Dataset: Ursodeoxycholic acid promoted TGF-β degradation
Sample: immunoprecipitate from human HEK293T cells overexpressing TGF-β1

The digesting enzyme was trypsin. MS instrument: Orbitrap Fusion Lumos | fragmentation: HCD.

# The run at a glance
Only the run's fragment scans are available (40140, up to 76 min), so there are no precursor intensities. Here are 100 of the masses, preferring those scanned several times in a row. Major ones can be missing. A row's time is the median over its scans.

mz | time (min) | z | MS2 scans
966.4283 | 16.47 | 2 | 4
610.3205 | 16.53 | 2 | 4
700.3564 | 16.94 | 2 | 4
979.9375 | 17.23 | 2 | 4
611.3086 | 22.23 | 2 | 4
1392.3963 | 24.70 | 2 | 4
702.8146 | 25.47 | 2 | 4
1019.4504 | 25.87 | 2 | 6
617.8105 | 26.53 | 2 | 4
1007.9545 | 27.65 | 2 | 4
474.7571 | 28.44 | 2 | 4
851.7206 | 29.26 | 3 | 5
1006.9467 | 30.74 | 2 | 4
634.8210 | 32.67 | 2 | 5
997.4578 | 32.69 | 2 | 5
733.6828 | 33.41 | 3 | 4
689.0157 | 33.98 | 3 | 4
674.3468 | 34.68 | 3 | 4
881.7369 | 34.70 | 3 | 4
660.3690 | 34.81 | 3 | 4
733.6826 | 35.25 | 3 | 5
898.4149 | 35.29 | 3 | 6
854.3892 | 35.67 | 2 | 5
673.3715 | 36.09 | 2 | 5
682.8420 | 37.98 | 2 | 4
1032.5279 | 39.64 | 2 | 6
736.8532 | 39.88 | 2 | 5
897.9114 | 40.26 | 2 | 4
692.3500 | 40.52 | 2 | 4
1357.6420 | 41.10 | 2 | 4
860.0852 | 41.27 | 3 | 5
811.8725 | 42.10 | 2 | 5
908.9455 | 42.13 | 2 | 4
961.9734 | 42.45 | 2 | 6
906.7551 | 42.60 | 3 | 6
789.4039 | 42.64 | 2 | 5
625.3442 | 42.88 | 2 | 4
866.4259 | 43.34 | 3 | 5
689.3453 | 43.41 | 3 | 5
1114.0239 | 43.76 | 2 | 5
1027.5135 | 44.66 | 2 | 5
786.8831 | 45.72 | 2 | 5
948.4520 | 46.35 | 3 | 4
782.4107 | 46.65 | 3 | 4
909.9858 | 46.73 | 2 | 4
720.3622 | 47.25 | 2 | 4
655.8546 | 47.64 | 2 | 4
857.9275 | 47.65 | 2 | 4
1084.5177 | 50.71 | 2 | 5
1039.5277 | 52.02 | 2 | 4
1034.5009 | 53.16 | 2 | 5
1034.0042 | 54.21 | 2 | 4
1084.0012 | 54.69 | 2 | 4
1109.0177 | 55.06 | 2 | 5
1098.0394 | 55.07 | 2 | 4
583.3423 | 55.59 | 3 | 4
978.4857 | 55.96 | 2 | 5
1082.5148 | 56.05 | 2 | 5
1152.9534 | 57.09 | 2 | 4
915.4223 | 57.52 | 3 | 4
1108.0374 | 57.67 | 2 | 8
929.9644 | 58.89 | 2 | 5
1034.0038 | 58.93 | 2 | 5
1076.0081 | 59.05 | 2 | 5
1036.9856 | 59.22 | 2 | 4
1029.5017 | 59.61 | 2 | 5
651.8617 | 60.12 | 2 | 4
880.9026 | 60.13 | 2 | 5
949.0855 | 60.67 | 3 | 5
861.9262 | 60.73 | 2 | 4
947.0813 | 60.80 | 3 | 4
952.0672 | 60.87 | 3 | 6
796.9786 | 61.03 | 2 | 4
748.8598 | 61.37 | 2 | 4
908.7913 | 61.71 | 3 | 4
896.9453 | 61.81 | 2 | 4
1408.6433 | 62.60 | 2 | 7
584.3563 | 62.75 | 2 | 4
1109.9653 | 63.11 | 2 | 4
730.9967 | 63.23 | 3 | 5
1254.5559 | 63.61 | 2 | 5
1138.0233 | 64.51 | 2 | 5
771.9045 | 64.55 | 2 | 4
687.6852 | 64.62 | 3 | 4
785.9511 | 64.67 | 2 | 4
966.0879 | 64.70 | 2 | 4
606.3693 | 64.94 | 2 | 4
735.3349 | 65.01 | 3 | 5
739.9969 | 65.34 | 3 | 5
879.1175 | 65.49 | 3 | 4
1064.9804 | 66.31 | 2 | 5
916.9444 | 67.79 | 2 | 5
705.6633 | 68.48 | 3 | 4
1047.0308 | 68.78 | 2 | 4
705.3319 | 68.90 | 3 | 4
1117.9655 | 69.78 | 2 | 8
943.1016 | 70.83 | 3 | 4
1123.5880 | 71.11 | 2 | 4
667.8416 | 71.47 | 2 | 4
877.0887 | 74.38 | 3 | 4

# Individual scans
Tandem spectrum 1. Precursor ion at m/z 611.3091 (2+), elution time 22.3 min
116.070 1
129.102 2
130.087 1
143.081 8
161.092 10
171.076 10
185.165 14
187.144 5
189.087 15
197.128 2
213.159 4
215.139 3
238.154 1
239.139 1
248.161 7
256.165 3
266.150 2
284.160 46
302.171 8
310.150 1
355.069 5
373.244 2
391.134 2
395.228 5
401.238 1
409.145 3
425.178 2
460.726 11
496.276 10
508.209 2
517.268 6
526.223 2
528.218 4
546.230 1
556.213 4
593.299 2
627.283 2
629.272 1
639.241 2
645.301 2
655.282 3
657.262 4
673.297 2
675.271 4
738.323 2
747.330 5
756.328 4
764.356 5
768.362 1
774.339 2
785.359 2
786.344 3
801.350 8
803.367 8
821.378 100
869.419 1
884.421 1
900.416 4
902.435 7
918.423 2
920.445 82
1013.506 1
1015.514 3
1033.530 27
Assigned peaks: y2 at 248.161, y3 at 395.228, y4 at 496.276, y6 at 764.356, y7 at 821.378, y8 at 920.445, y8^2 at 460.726, y9 at 1033.530, y9^2 at 517.268, b2 at 189.087, b3 at 302.171, b4 at 401.238, y1-H2O at 129.102, y1-NH3 at 130.087, y6-NH3 at 747.330, y7-H2O at 803.367, y8-H2O at 902.435, y9-H2O at 1015.514, b2-H2O at 171.076, b3-H2O at 284.160, b6-H2O at 593.299, a2 at 161.092, a4 at 373.244, internal LV-CO at 185.165, internal TL-CO at 187.144, internal TL-H2O at 197.128, internal LV at 213.159, internal TL at 215.139, internal VGH[+15.9949] at 310.150, internal VGH[+15.9949]D at 425.178
Candidate peptides:
  STLVGH[+15.9949]DTFTK, likely, 75%

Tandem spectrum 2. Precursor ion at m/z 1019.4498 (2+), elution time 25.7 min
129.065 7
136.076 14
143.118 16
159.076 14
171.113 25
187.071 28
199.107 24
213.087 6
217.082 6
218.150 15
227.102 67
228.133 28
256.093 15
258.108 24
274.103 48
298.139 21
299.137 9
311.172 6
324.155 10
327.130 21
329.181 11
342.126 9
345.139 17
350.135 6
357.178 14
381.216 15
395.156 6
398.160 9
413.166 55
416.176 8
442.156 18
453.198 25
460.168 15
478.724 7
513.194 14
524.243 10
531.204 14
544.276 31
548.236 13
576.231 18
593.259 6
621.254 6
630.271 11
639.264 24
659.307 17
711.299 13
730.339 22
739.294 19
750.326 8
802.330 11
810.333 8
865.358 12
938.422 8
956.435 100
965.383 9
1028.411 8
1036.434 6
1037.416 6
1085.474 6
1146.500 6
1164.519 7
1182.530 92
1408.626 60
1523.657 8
Assigned peaks: y2 at 218.150, y3 at 381.216, y4 at 544.276, y5 at 659.307, y6 at 730.339, y8 at 956.435, y9 at 1085.474, y10 at 1182.530, y12 at 1408.626, y13 at 1523.657, b2 at 171.113, b3 at 228.133, b4 at 357.178, b7 at 630.271, y8-H2O at 938.422, y10-H2O at 1164.519, a2 at 143.118, a4 at 329.181, internal AG at 129.065, internal SA at 159.076, internal GE at 187.071, internal PE-CO at 199.107, internal DP at 213.087, internal ES at 217.082, internal PE at 227.102, internal GES-H2O at 256.093, internal AGE at 258.108, internal GES at 274.103, internal PEA at 298.139, internal PEP at 324.155, internal AGES at 345.139, internal ADY at 350.135, internal ADPE at 413.166, internal PEPE at 453.198, internal ADYY at 513.194, internal PEADY at 576.231, internal PEPEAD at 639.264, internal PEADYY at 739.294, Y immonium at 136.076
Candidate peptides:
  VAGESADPEPEPEADYYAK, near certain, 99%

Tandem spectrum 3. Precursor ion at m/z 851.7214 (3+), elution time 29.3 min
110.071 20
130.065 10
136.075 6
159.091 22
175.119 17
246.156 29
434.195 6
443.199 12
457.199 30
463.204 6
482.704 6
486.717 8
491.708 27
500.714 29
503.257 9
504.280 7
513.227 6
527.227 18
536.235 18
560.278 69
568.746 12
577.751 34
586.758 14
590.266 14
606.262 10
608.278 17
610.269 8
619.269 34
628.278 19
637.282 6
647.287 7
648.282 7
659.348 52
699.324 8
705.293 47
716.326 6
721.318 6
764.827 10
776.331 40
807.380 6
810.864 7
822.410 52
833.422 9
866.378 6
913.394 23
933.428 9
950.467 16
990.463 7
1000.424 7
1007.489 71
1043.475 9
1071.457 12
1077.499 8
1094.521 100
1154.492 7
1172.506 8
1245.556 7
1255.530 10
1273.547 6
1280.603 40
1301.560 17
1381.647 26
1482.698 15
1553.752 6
Assigned peaks: y1 at 175.119, y2 at 246.156, y5 at 503.257, y6 at 560.278, y7 at 659.348, y8 at 822.410, y9 at 950.467, y10 at 1007.489, y11 at 1094.521, y12 at 1280.603, y13 at 1381.647, y14 at 1482.698, y15 at 1553.752, b5 at 705.293, b6 at 776.331, b7 at 913.394, b7^2 at 457.199, b8 at 1000.424, b8^2 at 500.714, b9 at 1071.457, b9^2 at 536.235, b10 at 1172.506, b10^2 at 586.758, b11 at 1273.547, b11^2 at 637.282, b15^2 at 866.378, b21^2 at 1154.492, y9-NH3 at 933.428, y10-NH3 at 990.463, y11-NH3 at 1077.499, b8-H2O^2 at 491.708, b9-H2O^2 at 527.227, b10-H2O^2 at 577.751, b11-H2O at 1255.530, b11-H2O^2 at 628.278, b12-H2O^2 at 721.318, b13-H2O^2 at 764.827, a9 at 1043.475, H immonium at 110.071, Y immonium at 136.075, W immonium at 159.091
Candidate peptides:
  [+43.0058]-NNYRNAHSATTWSGQYVGGAEAR, very likely, 90%

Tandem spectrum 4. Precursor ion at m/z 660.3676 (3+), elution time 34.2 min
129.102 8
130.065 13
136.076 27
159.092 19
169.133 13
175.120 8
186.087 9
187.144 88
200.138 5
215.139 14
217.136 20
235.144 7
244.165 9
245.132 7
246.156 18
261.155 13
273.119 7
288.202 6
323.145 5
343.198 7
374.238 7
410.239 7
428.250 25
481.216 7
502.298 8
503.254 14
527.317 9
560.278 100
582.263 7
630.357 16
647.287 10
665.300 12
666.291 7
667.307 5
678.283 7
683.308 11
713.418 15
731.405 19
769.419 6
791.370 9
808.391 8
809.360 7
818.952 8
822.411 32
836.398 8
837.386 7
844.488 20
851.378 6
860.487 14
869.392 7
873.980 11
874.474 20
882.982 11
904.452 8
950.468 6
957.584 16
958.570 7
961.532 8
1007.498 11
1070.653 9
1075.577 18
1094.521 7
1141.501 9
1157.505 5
Assigned peaks: y2 at 261.155, y3 at 374.238, y5 at 502.298, y7 at 630.357, y8 at 731.405, y9 at 844.488, y11 at 1070.653, y15^2 at 769.419, y16^2 at 818.952, y17^2 at 882.982, b2 at 215.139, b3 at 343.198, y1-H2O at 129.102, y4-NH3 at 428.250, y11-NH3^2 at 527.317, y17-H2O^2 at 873.980, y17-NH3^2 at 874.474, b9-NH3^2 at 503.254, a2 at 187.144, internal GAG at 186.087
Candidate peptides:
  TIQVENSHLILTGAGALNK, near certain, 99%
Probably co-isolated: IMNTFSVVPSPK (2+, m/z 660.35): y2 at 244.165, b2 at 245.132, y7 at 713.418, y8 at 860.487, y9 at 961.532, y10 at 1075.577

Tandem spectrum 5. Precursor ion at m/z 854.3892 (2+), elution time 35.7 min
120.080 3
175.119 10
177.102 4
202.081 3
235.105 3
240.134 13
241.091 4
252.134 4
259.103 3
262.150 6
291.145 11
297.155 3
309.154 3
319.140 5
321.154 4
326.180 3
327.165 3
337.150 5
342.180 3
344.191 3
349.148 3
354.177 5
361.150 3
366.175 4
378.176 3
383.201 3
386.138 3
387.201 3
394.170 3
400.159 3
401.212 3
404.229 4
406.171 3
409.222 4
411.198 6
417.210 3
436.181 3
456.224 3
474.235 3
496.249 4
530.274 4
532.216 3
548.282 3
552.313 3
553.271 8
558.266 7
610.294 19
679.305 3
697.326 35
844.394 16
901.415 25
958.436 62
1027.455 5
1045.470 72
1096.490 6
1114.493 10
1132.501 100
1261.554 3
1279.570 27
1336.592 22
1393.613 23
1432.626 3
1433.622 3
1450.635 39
Assigned peaks: y1 at 175.119, y2 at 262.150, y3 at 409.222, y4 at 496.249, y5 at 553.271, y6 at 610.294, y7 at 697.326, y8 at 844.394, y9 at 901.415, y10 at 958.436, y11 at 1045.470, y12 at 1132.501, y13 at 1279.570, y14 at 1336.592, y15 at 1393.613, y16 at 1450.635, y11-H2O at 1027.455, y12-H2O at 1114.493, y13-H2O at 1261.554, y16-H2O at 1432.626, b3-H2O at 240.134, b4-H2O at 297.155, b5-H2O at 354.177, b6-H2O at 411.198, b7-H2O at 558.266, internal SGG at 202.081, internal FS at 235.105, internal GGGF at 319.140, internal GGFS at 349.148, F immonium at 120.080, y16-H2O M+1 at 1433.622
Candidate peptides:
  GSLGGGFSSGGFSGGSFSR, near certain, 99%

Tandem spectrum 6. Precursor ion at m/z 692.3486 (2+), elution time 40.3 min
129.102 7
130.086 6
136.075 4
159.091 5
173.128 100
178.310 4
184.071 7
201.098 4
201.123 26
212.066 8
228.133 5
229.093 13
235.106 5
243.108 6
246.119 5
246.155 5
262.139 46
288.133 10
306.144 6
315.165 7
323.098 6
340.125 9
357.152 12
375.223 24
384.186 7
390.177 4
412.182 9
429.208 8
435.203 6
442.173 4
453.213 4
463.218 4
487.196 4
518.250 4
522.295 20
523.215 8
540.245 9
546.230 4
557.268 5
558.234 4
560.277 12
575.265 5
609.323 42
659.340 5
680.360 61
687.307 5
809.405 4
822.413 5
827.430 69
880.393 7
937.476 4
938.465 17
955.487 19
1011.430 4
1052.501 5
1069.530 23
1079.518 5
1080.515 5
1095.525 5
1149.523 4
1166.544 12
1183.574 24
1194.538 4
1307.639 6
Assigned peaks: y2 at 262.139, y3 at 375.223, y4 at 522.295, y5 at 609.323, y6 at 680.360, y7 at 827.430, y8 at 955.487, y9 at 1069.530, y10 at 1183.574, b2 at 201.123, b3 at 315.165, b4 at 429.208, b5 at 557.268, y1-H2O at 129.102, y1-NH3 at 130.086, y8-H2O at 937.476, y8-NH3 at 938.465, y9-NH3 at 1052.501, y10-NH3 at 1166.544, b4-NH3 at 412.182, b5-NH3 at 540.245, b6-NH3 at 687.307, a2 at 173.128, internal NN-CO at 201.098, internal LN at 228.133, internal NN at 229.093, internal SF at 235.106, internal NQ at 243.108, internal FAS-H2O at 288.133, internal FAS at 306.144, internal NNQ at 357.152, internal NQF at 390.177, internal FASF at 453.213, internal SFID at 463.218
Candidate peptides:
  SLNNQFASFIDK, near certain, 99%

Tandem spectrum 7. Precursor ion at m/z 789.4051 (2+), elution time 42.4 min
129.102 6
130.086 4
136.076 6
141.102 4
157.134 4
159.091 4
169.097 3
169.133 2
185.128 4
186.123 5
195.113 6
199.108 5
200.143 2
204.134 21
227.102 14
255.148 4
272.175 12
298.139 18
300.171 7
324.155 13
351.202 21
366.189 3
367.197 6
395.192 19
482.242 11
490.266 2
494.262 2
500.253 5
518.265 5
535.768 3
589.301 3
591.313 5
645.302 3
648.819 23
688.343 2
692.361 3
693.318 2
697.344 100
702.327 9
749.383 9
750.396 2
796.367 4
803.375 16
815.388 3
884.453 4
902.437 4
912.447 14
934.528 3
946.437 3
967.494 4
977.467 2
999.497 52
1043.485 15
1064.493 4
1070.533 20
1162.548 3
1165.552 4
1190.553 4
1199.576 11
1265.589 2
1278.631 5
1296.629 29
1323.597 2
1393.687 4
Assigned peaks: y2 at 204.134, y3 at 351.202, y4 at 482.242, y5 at 645.302, y6 at 702.327, y7 at 803.375, y8 at 902.437, y9 at 999.497, y9^2 at 500.253, y10 at 1070.533, y10^2 at 535.768, y11 at 1199.576, y12 at 1296.629, y12^2 at 648.819, y13 at 1393.687, y13^2 at 697.344, b2 at 185.128, y1-H2O at 129.102, y1-NH3 at 130.086, y2-H2O at 186.123, y13-H2O^2 at 688.343, b5-H2O at 490.266, a2 at 157.134, internal AP-CO at 141.102, internal AP at 169.097, internal PP at 195.113, internal PE-CO at 199.108, internal PE at 227.102, internal PEA at 298.139, internal PPE at 324.155, internal APPE at 395.192, internal PEAPV at 494.262, internal PPEAPV at 591.313, Y immonium at 136.076
Candidate peptides:
  IAPPEAPVTGYMFGK, near certain, 99%

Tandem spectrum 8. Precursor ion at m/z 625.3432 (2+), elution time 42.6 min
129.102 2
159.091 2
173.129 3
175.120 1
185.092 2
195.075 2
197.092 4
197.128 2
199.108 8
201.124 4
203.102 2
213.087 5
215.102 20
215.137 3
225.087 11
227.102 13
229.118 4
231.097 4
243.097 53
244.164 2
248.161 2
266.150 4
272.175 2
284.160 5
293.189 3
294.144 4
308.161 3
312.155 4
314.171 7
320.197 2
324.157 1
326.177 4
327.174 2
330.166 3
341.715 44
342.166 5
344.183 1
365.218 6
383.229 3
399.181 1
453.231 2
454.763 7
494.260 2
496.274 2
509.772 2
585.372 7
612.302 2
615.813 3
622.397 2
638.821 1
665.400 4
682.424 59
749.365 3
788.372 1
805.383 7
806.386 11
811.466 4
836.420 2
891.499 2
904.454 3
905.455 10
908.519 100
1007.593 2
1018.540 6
Assigned peaks: y1 at 175.120, y5 at 585.372, y5^2 at 293.189, y6 at 682.424, y6^2 at 341.715, y7 at 811.466, y8 at 908.519, y8^2 at 454.763, y9 at 1007.593, b2 at 243.097, b3 at 342.166, y6-NH3 at 665.400, y8-NH3 at 891.499, b2-H2O at 225.087, b3-H2O at 324.157, a2 at 215.102, a3 at 314.171, internal LS-CO at 173.129, internal VP at 197.128, internal PE-CO at 199.108, internal LS at 201.124, internal PE at 227.102
Candidate peptides:
  [+42.0106]-EAVPEPPLLSR, likely, 80%

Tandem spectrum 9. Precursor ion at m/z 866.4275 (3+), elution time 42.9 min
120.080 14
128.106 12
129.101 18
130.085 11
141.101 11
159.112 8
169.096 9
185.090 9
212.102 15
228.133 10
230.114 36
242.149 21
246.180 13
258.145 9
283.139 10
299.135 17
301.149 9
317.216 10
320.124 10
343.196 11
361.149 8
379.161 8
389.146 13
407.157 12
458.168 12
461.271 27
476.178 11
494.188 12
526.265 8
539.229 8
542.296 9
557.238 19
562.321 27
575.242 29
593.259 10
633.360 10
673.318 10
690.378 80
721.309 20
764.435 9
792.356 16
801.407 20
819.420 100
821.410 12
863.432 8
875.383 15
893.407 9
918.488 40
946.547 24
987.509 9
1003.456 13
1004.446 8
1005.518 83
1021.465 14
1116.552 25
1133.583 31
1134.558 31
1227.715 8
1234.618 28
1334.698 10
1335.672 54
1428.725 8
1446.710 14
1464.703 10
Assigned peaks: y2 at 246.180, y3 at 317.216, y3^2 at 159.112, y5 at 461.271, y6 at 562.321, y7 at 633.360, y8 at 690.378, y9 at 819.420, y10 at 918.488, y11 at 1005.518, y12 at 1133.583, y13 at 1234.618, y14 at 1335.672, b3 at 320.124, b4 at 407.157, b5 at 494.188, b6 at 593.259, b7 at 721.309, b8 at 792.356, b9 at 893.407, b10 at 1021.465, b11 at 1134.558, b14 at 1464.703, y1-H2O at 129.101, y1-NH3 at 130.085, y9-H2O at 801.407, y11-H2O at 987.509, b4-H2O at 389.146, b5-H2O at 476.178, b6-H2O at 575.242, b9-H2O at 875.383, b10-H2O at 1003.456, b10-NH3 at 1004.446, b11-H2O at 1116.552, b14-H2O at 1446.710, a4 at 379.161, internal TQ-H2O at 212.102, internal VQ at 228.133, internal TQ at 230.114, internal QL at 242.149, internal SAV at 258.145, internal QAT-H2O at 283.139, internal QAT at 301.149, internal TQL at 343.196, F immonium at 120.080
Candidate peptides:
  N[+0.9840]GFSSVQATQLQTTQSVEGATGSAVK, near certain, 98%

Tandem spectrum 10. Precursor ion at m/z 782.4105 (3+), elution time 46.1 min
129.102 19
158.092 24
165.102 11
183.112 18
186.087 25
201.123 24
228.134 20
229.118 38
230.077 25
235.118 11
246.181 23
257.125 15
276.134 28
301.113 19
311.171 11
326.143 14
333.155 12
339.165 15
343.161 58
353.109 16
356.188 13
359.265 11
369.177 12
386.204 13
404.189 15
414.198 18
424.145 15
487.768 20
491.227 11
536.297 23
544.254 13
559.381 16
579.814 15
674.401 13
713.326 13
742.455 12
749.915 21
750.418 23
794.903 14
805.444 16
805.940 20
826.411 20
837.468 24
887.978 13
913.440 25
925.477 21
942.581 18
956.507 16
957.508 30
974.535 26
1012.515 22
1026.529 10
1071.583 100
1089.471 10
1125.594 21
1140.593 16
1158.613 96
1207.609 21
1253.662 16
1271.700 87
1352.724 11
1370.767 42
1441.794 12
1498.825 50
Assigned peaks: y2 at 246.181, y3 at 359.265, y5 at 559.381, y6 at 674.401, y7 at 837.468, y8 at 974.535, y8^2 at 487.768, y9 at 1071.583, y9^2 at 536.297, y10 at 1158.613, y10^2 at 579.814, y11 at 1271.700, y12 at 1370.767, y13 at 1441.794, y14 at 1498.825, y14^2 at 749.915, b2 at 229.118, b3 at 343.161, b4 at 414.198, y1-H2O at 129.102, y8-NH3 at 957.508, a2 at 201.123, a4 at 386.204, internal NA-CO at 158.092, internal NA at 186.087, internal GAV at 228.134, internal DN at 230.077, internal PH at 235.118, internal QGA at 257.125, internal FQ at 276.134, internal DNA at 301.113, internal FQG at 333.155, internal PHYDSL at 713.326, y14^2 M+1 at 750.418
Candidate peptides:
  LDNASAFQGAVISPHYDSLLVK, near certain, 99%

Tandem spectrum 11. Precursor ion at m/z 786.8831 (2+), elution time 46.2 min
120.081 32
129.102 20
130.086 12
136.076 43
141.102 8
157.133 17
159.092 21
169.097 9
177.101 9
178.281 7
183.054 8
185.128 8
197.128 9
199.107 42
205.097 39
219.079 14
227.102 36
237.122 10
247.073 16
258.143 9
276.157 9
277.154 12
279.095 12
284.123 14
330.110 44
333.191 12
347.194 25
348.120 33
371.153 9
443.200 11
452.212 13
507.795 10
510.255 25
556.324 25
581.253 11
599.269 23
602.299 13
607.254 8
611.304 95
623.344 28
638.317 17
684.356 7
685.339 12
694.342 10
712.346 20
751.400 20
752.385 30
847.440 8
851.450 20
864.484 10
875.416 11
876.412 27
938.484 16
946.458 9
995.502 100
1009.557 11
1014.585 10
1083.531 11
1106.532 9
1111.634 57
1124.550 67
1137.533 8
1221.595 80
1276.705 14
Assigned peaks: y2 at 276.157, y3 at 347.194, y4 at 510.255, y5 at 623.344, y6 at 752.385, y7 at 851.450, y8 at 938.484, y9 at 995.502, y10 at 1124.550, y11 at 1221.595, y11^2 at 611.304, b2 at 205.097, y1-H2O at 129.102, y1-NH3 at 130.086, y2-H2O at 258.143, y10-H2O at 1106.532, y11-H2O^2 at 602.299, a2 at 177.101, internal PE-CO at 199.107, internal PE at 227.102, internal LY at 277.154, internal PEG at 284.123, internal PEGSVE at 599.269, F immonium at 120.081, Y immonium at 136.076
Candidate peptides:
  FGFPEGSVELYAEK, near certain, 99%

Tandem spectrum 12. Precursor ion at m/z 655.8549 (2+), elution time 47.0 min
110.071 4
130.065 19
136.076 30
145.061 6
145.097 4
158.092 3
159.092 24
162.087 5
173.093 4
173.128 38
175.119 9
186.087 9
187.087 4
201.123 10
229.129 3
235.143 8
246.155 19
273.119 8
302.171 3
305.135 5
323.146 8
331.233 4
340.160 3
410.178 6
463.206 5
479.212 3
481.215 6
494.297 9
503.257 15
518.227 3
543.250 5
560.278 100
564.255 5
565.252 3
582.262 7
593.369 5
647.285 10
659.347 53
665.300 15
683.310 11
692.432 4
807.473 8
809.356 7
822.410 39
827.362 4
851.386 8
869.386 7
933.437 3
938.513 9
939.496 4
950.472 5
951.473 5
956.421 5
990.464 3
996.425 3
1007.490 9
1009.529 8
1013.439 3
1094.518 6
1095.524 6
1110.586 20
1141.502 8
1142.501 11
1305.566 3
Assigned peaks: y3 at 331.233, y4 at 494.297, y5 at 593.369, y6 at 692.432, y7 at 807.473, y8 at 938.513, y9 at 1009.529, y10 at 1110.586, b2 at 201.123, b3 at 302.171, a2 at 173.128, Y immonium at 136.076
Candidate peptides:
  TVTAMDVVYALK, near certain, 99%
Probably co-isolated: NAHSATTWSGQYVGGAEAR (3+, m/z 654.97): y1 at 175.119, b2 at 186.087, y2 at 246.155, b3 at 323.146, b4 at 410.178, b5 at 481.215, y5 at 503.257, y6 at 560.278, b6 at 582.262, y7 at 659.347, b7 at 683.310, y8 at 822.410, b8 at 869.386, y9 at 950.472, b9 at 956.421, y10 at 1007.490, b10 at 1013.439, y11 at 1094.518, b11 at 1141.502

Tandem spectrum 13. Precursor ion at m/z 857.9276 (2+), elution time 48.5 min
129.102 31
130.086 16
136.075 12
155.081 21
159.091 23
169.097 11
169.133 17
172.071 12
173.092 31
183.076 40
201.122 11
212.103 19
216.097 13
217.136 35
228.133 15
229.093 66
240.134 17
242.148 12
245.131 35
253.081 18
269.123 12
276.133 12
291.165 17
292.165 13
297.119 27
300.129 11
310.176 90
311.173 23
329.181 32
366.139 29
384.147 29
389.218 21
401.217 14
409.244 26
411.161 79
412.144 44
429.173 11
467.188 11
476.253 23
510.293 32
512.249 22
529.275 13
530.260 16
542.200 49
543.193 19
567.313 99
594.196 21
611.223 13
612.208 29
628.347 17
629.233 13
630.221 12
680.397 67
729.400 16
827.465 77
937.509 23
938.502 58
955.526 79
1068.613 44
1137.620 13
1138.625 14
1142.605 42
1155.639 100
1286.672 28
Assigned peaks: y2 at 310.176, y3 at 409.244, y4 at 510.293, y5 at 567.313, y6 at 680.397, y7 at 827.465, y8 at 955.526, y9 at 1068.613, y10 at 1155.639, y11 at 1286.672, b5 at 429.173, y1-H2O at 129.102, y1-NH3 at 130.086, y2-H2O at 292.165, y8-H2O at 937.509, y8-NH3 at 938.502, y10-H2O at 1137.620, b2-H2O at 183.076, b4-H2O at 297.119, b5-H2O at 411.161, b5-NH3 at 412.144, b6-H2O at 542.200, b7-H2O at 629.233, b7-NH3 at 630.221, a2 at 173.092, internal GN at 172.071, internal SI at 201.122, internal GGN at 229.093, internal IQ at 242.148, internal QF at 276.133, internal AGGN at 300.129, internal SIQ-H2O at 311.173, internal SIQ at 329.181, internal IQF at 389.218, internal SIQF at 476.253, Y immonium at 136.075, y10-H2O M+1 at 1138.625
Candidate peptides:
  EAGGNMSIQFLGTVYK, near certain, 99%

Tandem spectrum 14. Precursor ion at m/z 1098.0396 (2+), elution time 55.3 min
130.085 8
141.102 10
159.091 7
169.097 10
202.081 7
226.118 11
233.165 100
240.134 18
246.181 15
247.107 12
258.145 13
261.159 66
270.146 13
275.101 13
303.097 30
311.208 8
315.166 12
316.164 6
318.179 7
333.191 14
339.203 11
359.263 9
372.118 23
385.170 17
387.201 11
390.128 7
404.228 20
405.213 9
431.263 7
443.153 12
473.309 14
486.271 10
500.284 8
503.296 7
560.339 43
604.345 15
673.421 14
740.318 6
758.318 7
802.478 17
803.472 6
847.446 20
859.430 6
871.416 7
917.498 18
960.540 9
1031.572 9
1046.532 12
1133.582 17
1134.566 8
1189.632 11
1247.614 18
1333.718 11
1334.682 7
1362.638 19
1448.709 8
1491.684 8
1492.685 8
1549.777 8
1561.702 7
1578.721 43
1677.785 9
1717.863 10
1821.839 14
Assigned peaks: y2 at 246.181, y3 at 359.263, y4 at 473.309, y5 at 560.339, y6 at 673.421, y7 at 802.478, y8 at 917.498, y9 at 1046.532, y10 at 1133.582, y11 at 1247.614, y12 at 1362.638, y13 at 1491.684, y14 at 1578.721, y15 at 1677.785, y17 at 1821.839, b2 at 261.159, b4 at 431.263, y1-NH3 at 130.085, y14-NH3 at 1561.702, b5-H2O at 500.284, a2 at 233.165, internal NS at 202.081, internal IGS-H2O at 240.134, internal IGS at 258.145, internal ISN at 315.166, y13 M+1 at 1492.685
Candidate peptides:
  FIIGSVSEDNSEDEISNLVK, near certain, 99%

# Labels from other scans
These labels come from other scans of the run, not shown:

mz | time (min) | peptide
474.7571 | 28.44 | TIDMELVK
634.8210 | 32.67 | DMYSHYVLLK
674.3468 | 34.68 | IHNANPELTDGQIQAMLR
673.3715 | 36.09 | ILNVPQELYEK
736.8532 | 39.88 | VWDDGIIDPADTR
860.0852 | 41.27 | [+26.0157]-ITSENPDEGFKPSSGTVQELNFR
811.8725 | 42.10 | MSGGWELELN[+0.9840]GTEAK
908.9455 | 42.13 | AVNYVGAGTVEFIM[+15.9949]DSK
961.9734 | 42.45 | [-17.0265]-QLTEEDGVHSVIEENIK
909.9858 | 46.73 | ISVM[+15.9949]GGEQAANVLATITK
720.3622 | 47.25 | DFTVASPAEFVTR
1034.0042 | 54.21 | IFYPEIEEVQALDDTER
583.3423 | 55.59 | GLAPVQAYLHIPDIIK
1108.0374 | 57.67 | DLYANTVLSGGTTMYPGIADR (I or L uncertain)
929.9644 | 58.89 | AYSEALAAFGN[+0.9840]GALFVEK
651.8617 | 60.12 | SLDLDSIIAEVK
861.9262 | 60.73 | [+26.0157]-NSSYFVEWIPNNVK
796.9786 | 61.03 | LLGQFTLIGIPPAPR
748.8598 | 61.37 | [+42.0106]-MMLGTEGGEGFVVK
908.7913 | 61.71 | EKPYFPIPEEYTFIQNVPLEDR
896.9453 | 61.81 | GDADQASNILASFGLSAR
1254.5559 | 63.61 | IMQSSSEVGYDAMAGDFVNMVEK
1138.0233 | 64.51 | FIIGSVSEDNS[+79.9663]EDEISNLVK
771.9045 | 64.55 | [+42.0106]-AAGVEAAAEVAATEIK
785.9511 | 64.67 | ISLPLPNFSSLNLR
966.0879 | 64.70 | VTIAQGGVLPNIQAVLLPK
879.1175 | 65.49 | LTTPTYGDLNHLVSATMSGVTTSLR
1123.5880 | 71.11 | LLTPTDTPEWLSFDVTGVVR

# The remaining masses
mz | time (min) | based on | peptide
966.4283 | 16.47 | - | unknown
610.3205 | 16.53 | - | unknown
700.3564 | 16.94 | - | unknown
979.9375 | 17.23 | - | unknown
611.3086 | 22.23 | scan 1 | STLVGH[+15.9949]DTFTK (uncertain)
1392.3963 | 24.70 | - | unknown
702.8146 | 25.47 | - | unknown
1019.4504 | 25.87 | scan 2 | VAGESADPEPEPEADYYAK
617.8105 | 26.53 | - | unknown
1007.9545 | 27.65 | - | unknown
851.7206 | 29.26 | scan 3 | [+43.0058]-NNYRNAHSATTWSGQYVGGAEAR
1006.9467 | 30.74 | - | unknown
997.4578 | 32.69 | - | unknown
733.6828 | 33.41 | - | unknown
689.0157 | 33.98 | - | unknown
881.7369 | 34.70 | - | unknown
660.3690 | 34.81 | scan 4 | TIQVENSHLILTGAGALNK
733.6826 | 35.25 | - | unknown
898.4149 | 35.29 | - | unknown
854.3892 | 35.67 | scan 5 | GSLGGGFSSGGFSGGSFSR
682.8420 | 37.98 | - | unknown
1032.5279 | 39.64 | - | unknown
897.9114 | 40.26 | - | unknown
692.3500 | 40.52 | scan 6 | SLNNQFASFIDK
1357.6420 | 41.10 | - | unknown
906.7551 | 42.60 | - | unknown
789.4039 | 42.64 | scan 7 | IAPPEAPVTGYMFGK
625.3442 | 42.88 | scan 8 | [+42.0106]-EAVPEPPLLSR (uncertain)
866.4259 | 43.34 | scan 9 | N[+0.9840]GFSSVQATQLQTTQSVEGATGSAVK
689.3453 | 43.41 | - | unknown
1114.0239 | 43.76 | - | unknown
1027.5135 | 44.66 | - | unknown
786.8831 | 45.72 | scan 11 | FGFPEGSVELYAEK
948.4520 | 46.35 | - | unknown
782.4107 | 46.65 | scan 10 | LDNASAFQGAVISPHYDSLLVK
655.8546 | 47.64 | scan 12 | TVTAMDVVYALK
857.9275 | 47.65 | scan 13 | EAGGNMSIQFLGTVYK
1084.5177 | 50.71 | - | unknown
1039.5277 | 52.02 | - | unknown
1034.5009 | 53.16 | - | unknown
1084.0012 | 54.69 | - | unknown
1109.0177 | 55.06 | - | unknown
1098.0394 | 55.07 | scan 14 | FIIGSVSEDNSEDEISNLVK
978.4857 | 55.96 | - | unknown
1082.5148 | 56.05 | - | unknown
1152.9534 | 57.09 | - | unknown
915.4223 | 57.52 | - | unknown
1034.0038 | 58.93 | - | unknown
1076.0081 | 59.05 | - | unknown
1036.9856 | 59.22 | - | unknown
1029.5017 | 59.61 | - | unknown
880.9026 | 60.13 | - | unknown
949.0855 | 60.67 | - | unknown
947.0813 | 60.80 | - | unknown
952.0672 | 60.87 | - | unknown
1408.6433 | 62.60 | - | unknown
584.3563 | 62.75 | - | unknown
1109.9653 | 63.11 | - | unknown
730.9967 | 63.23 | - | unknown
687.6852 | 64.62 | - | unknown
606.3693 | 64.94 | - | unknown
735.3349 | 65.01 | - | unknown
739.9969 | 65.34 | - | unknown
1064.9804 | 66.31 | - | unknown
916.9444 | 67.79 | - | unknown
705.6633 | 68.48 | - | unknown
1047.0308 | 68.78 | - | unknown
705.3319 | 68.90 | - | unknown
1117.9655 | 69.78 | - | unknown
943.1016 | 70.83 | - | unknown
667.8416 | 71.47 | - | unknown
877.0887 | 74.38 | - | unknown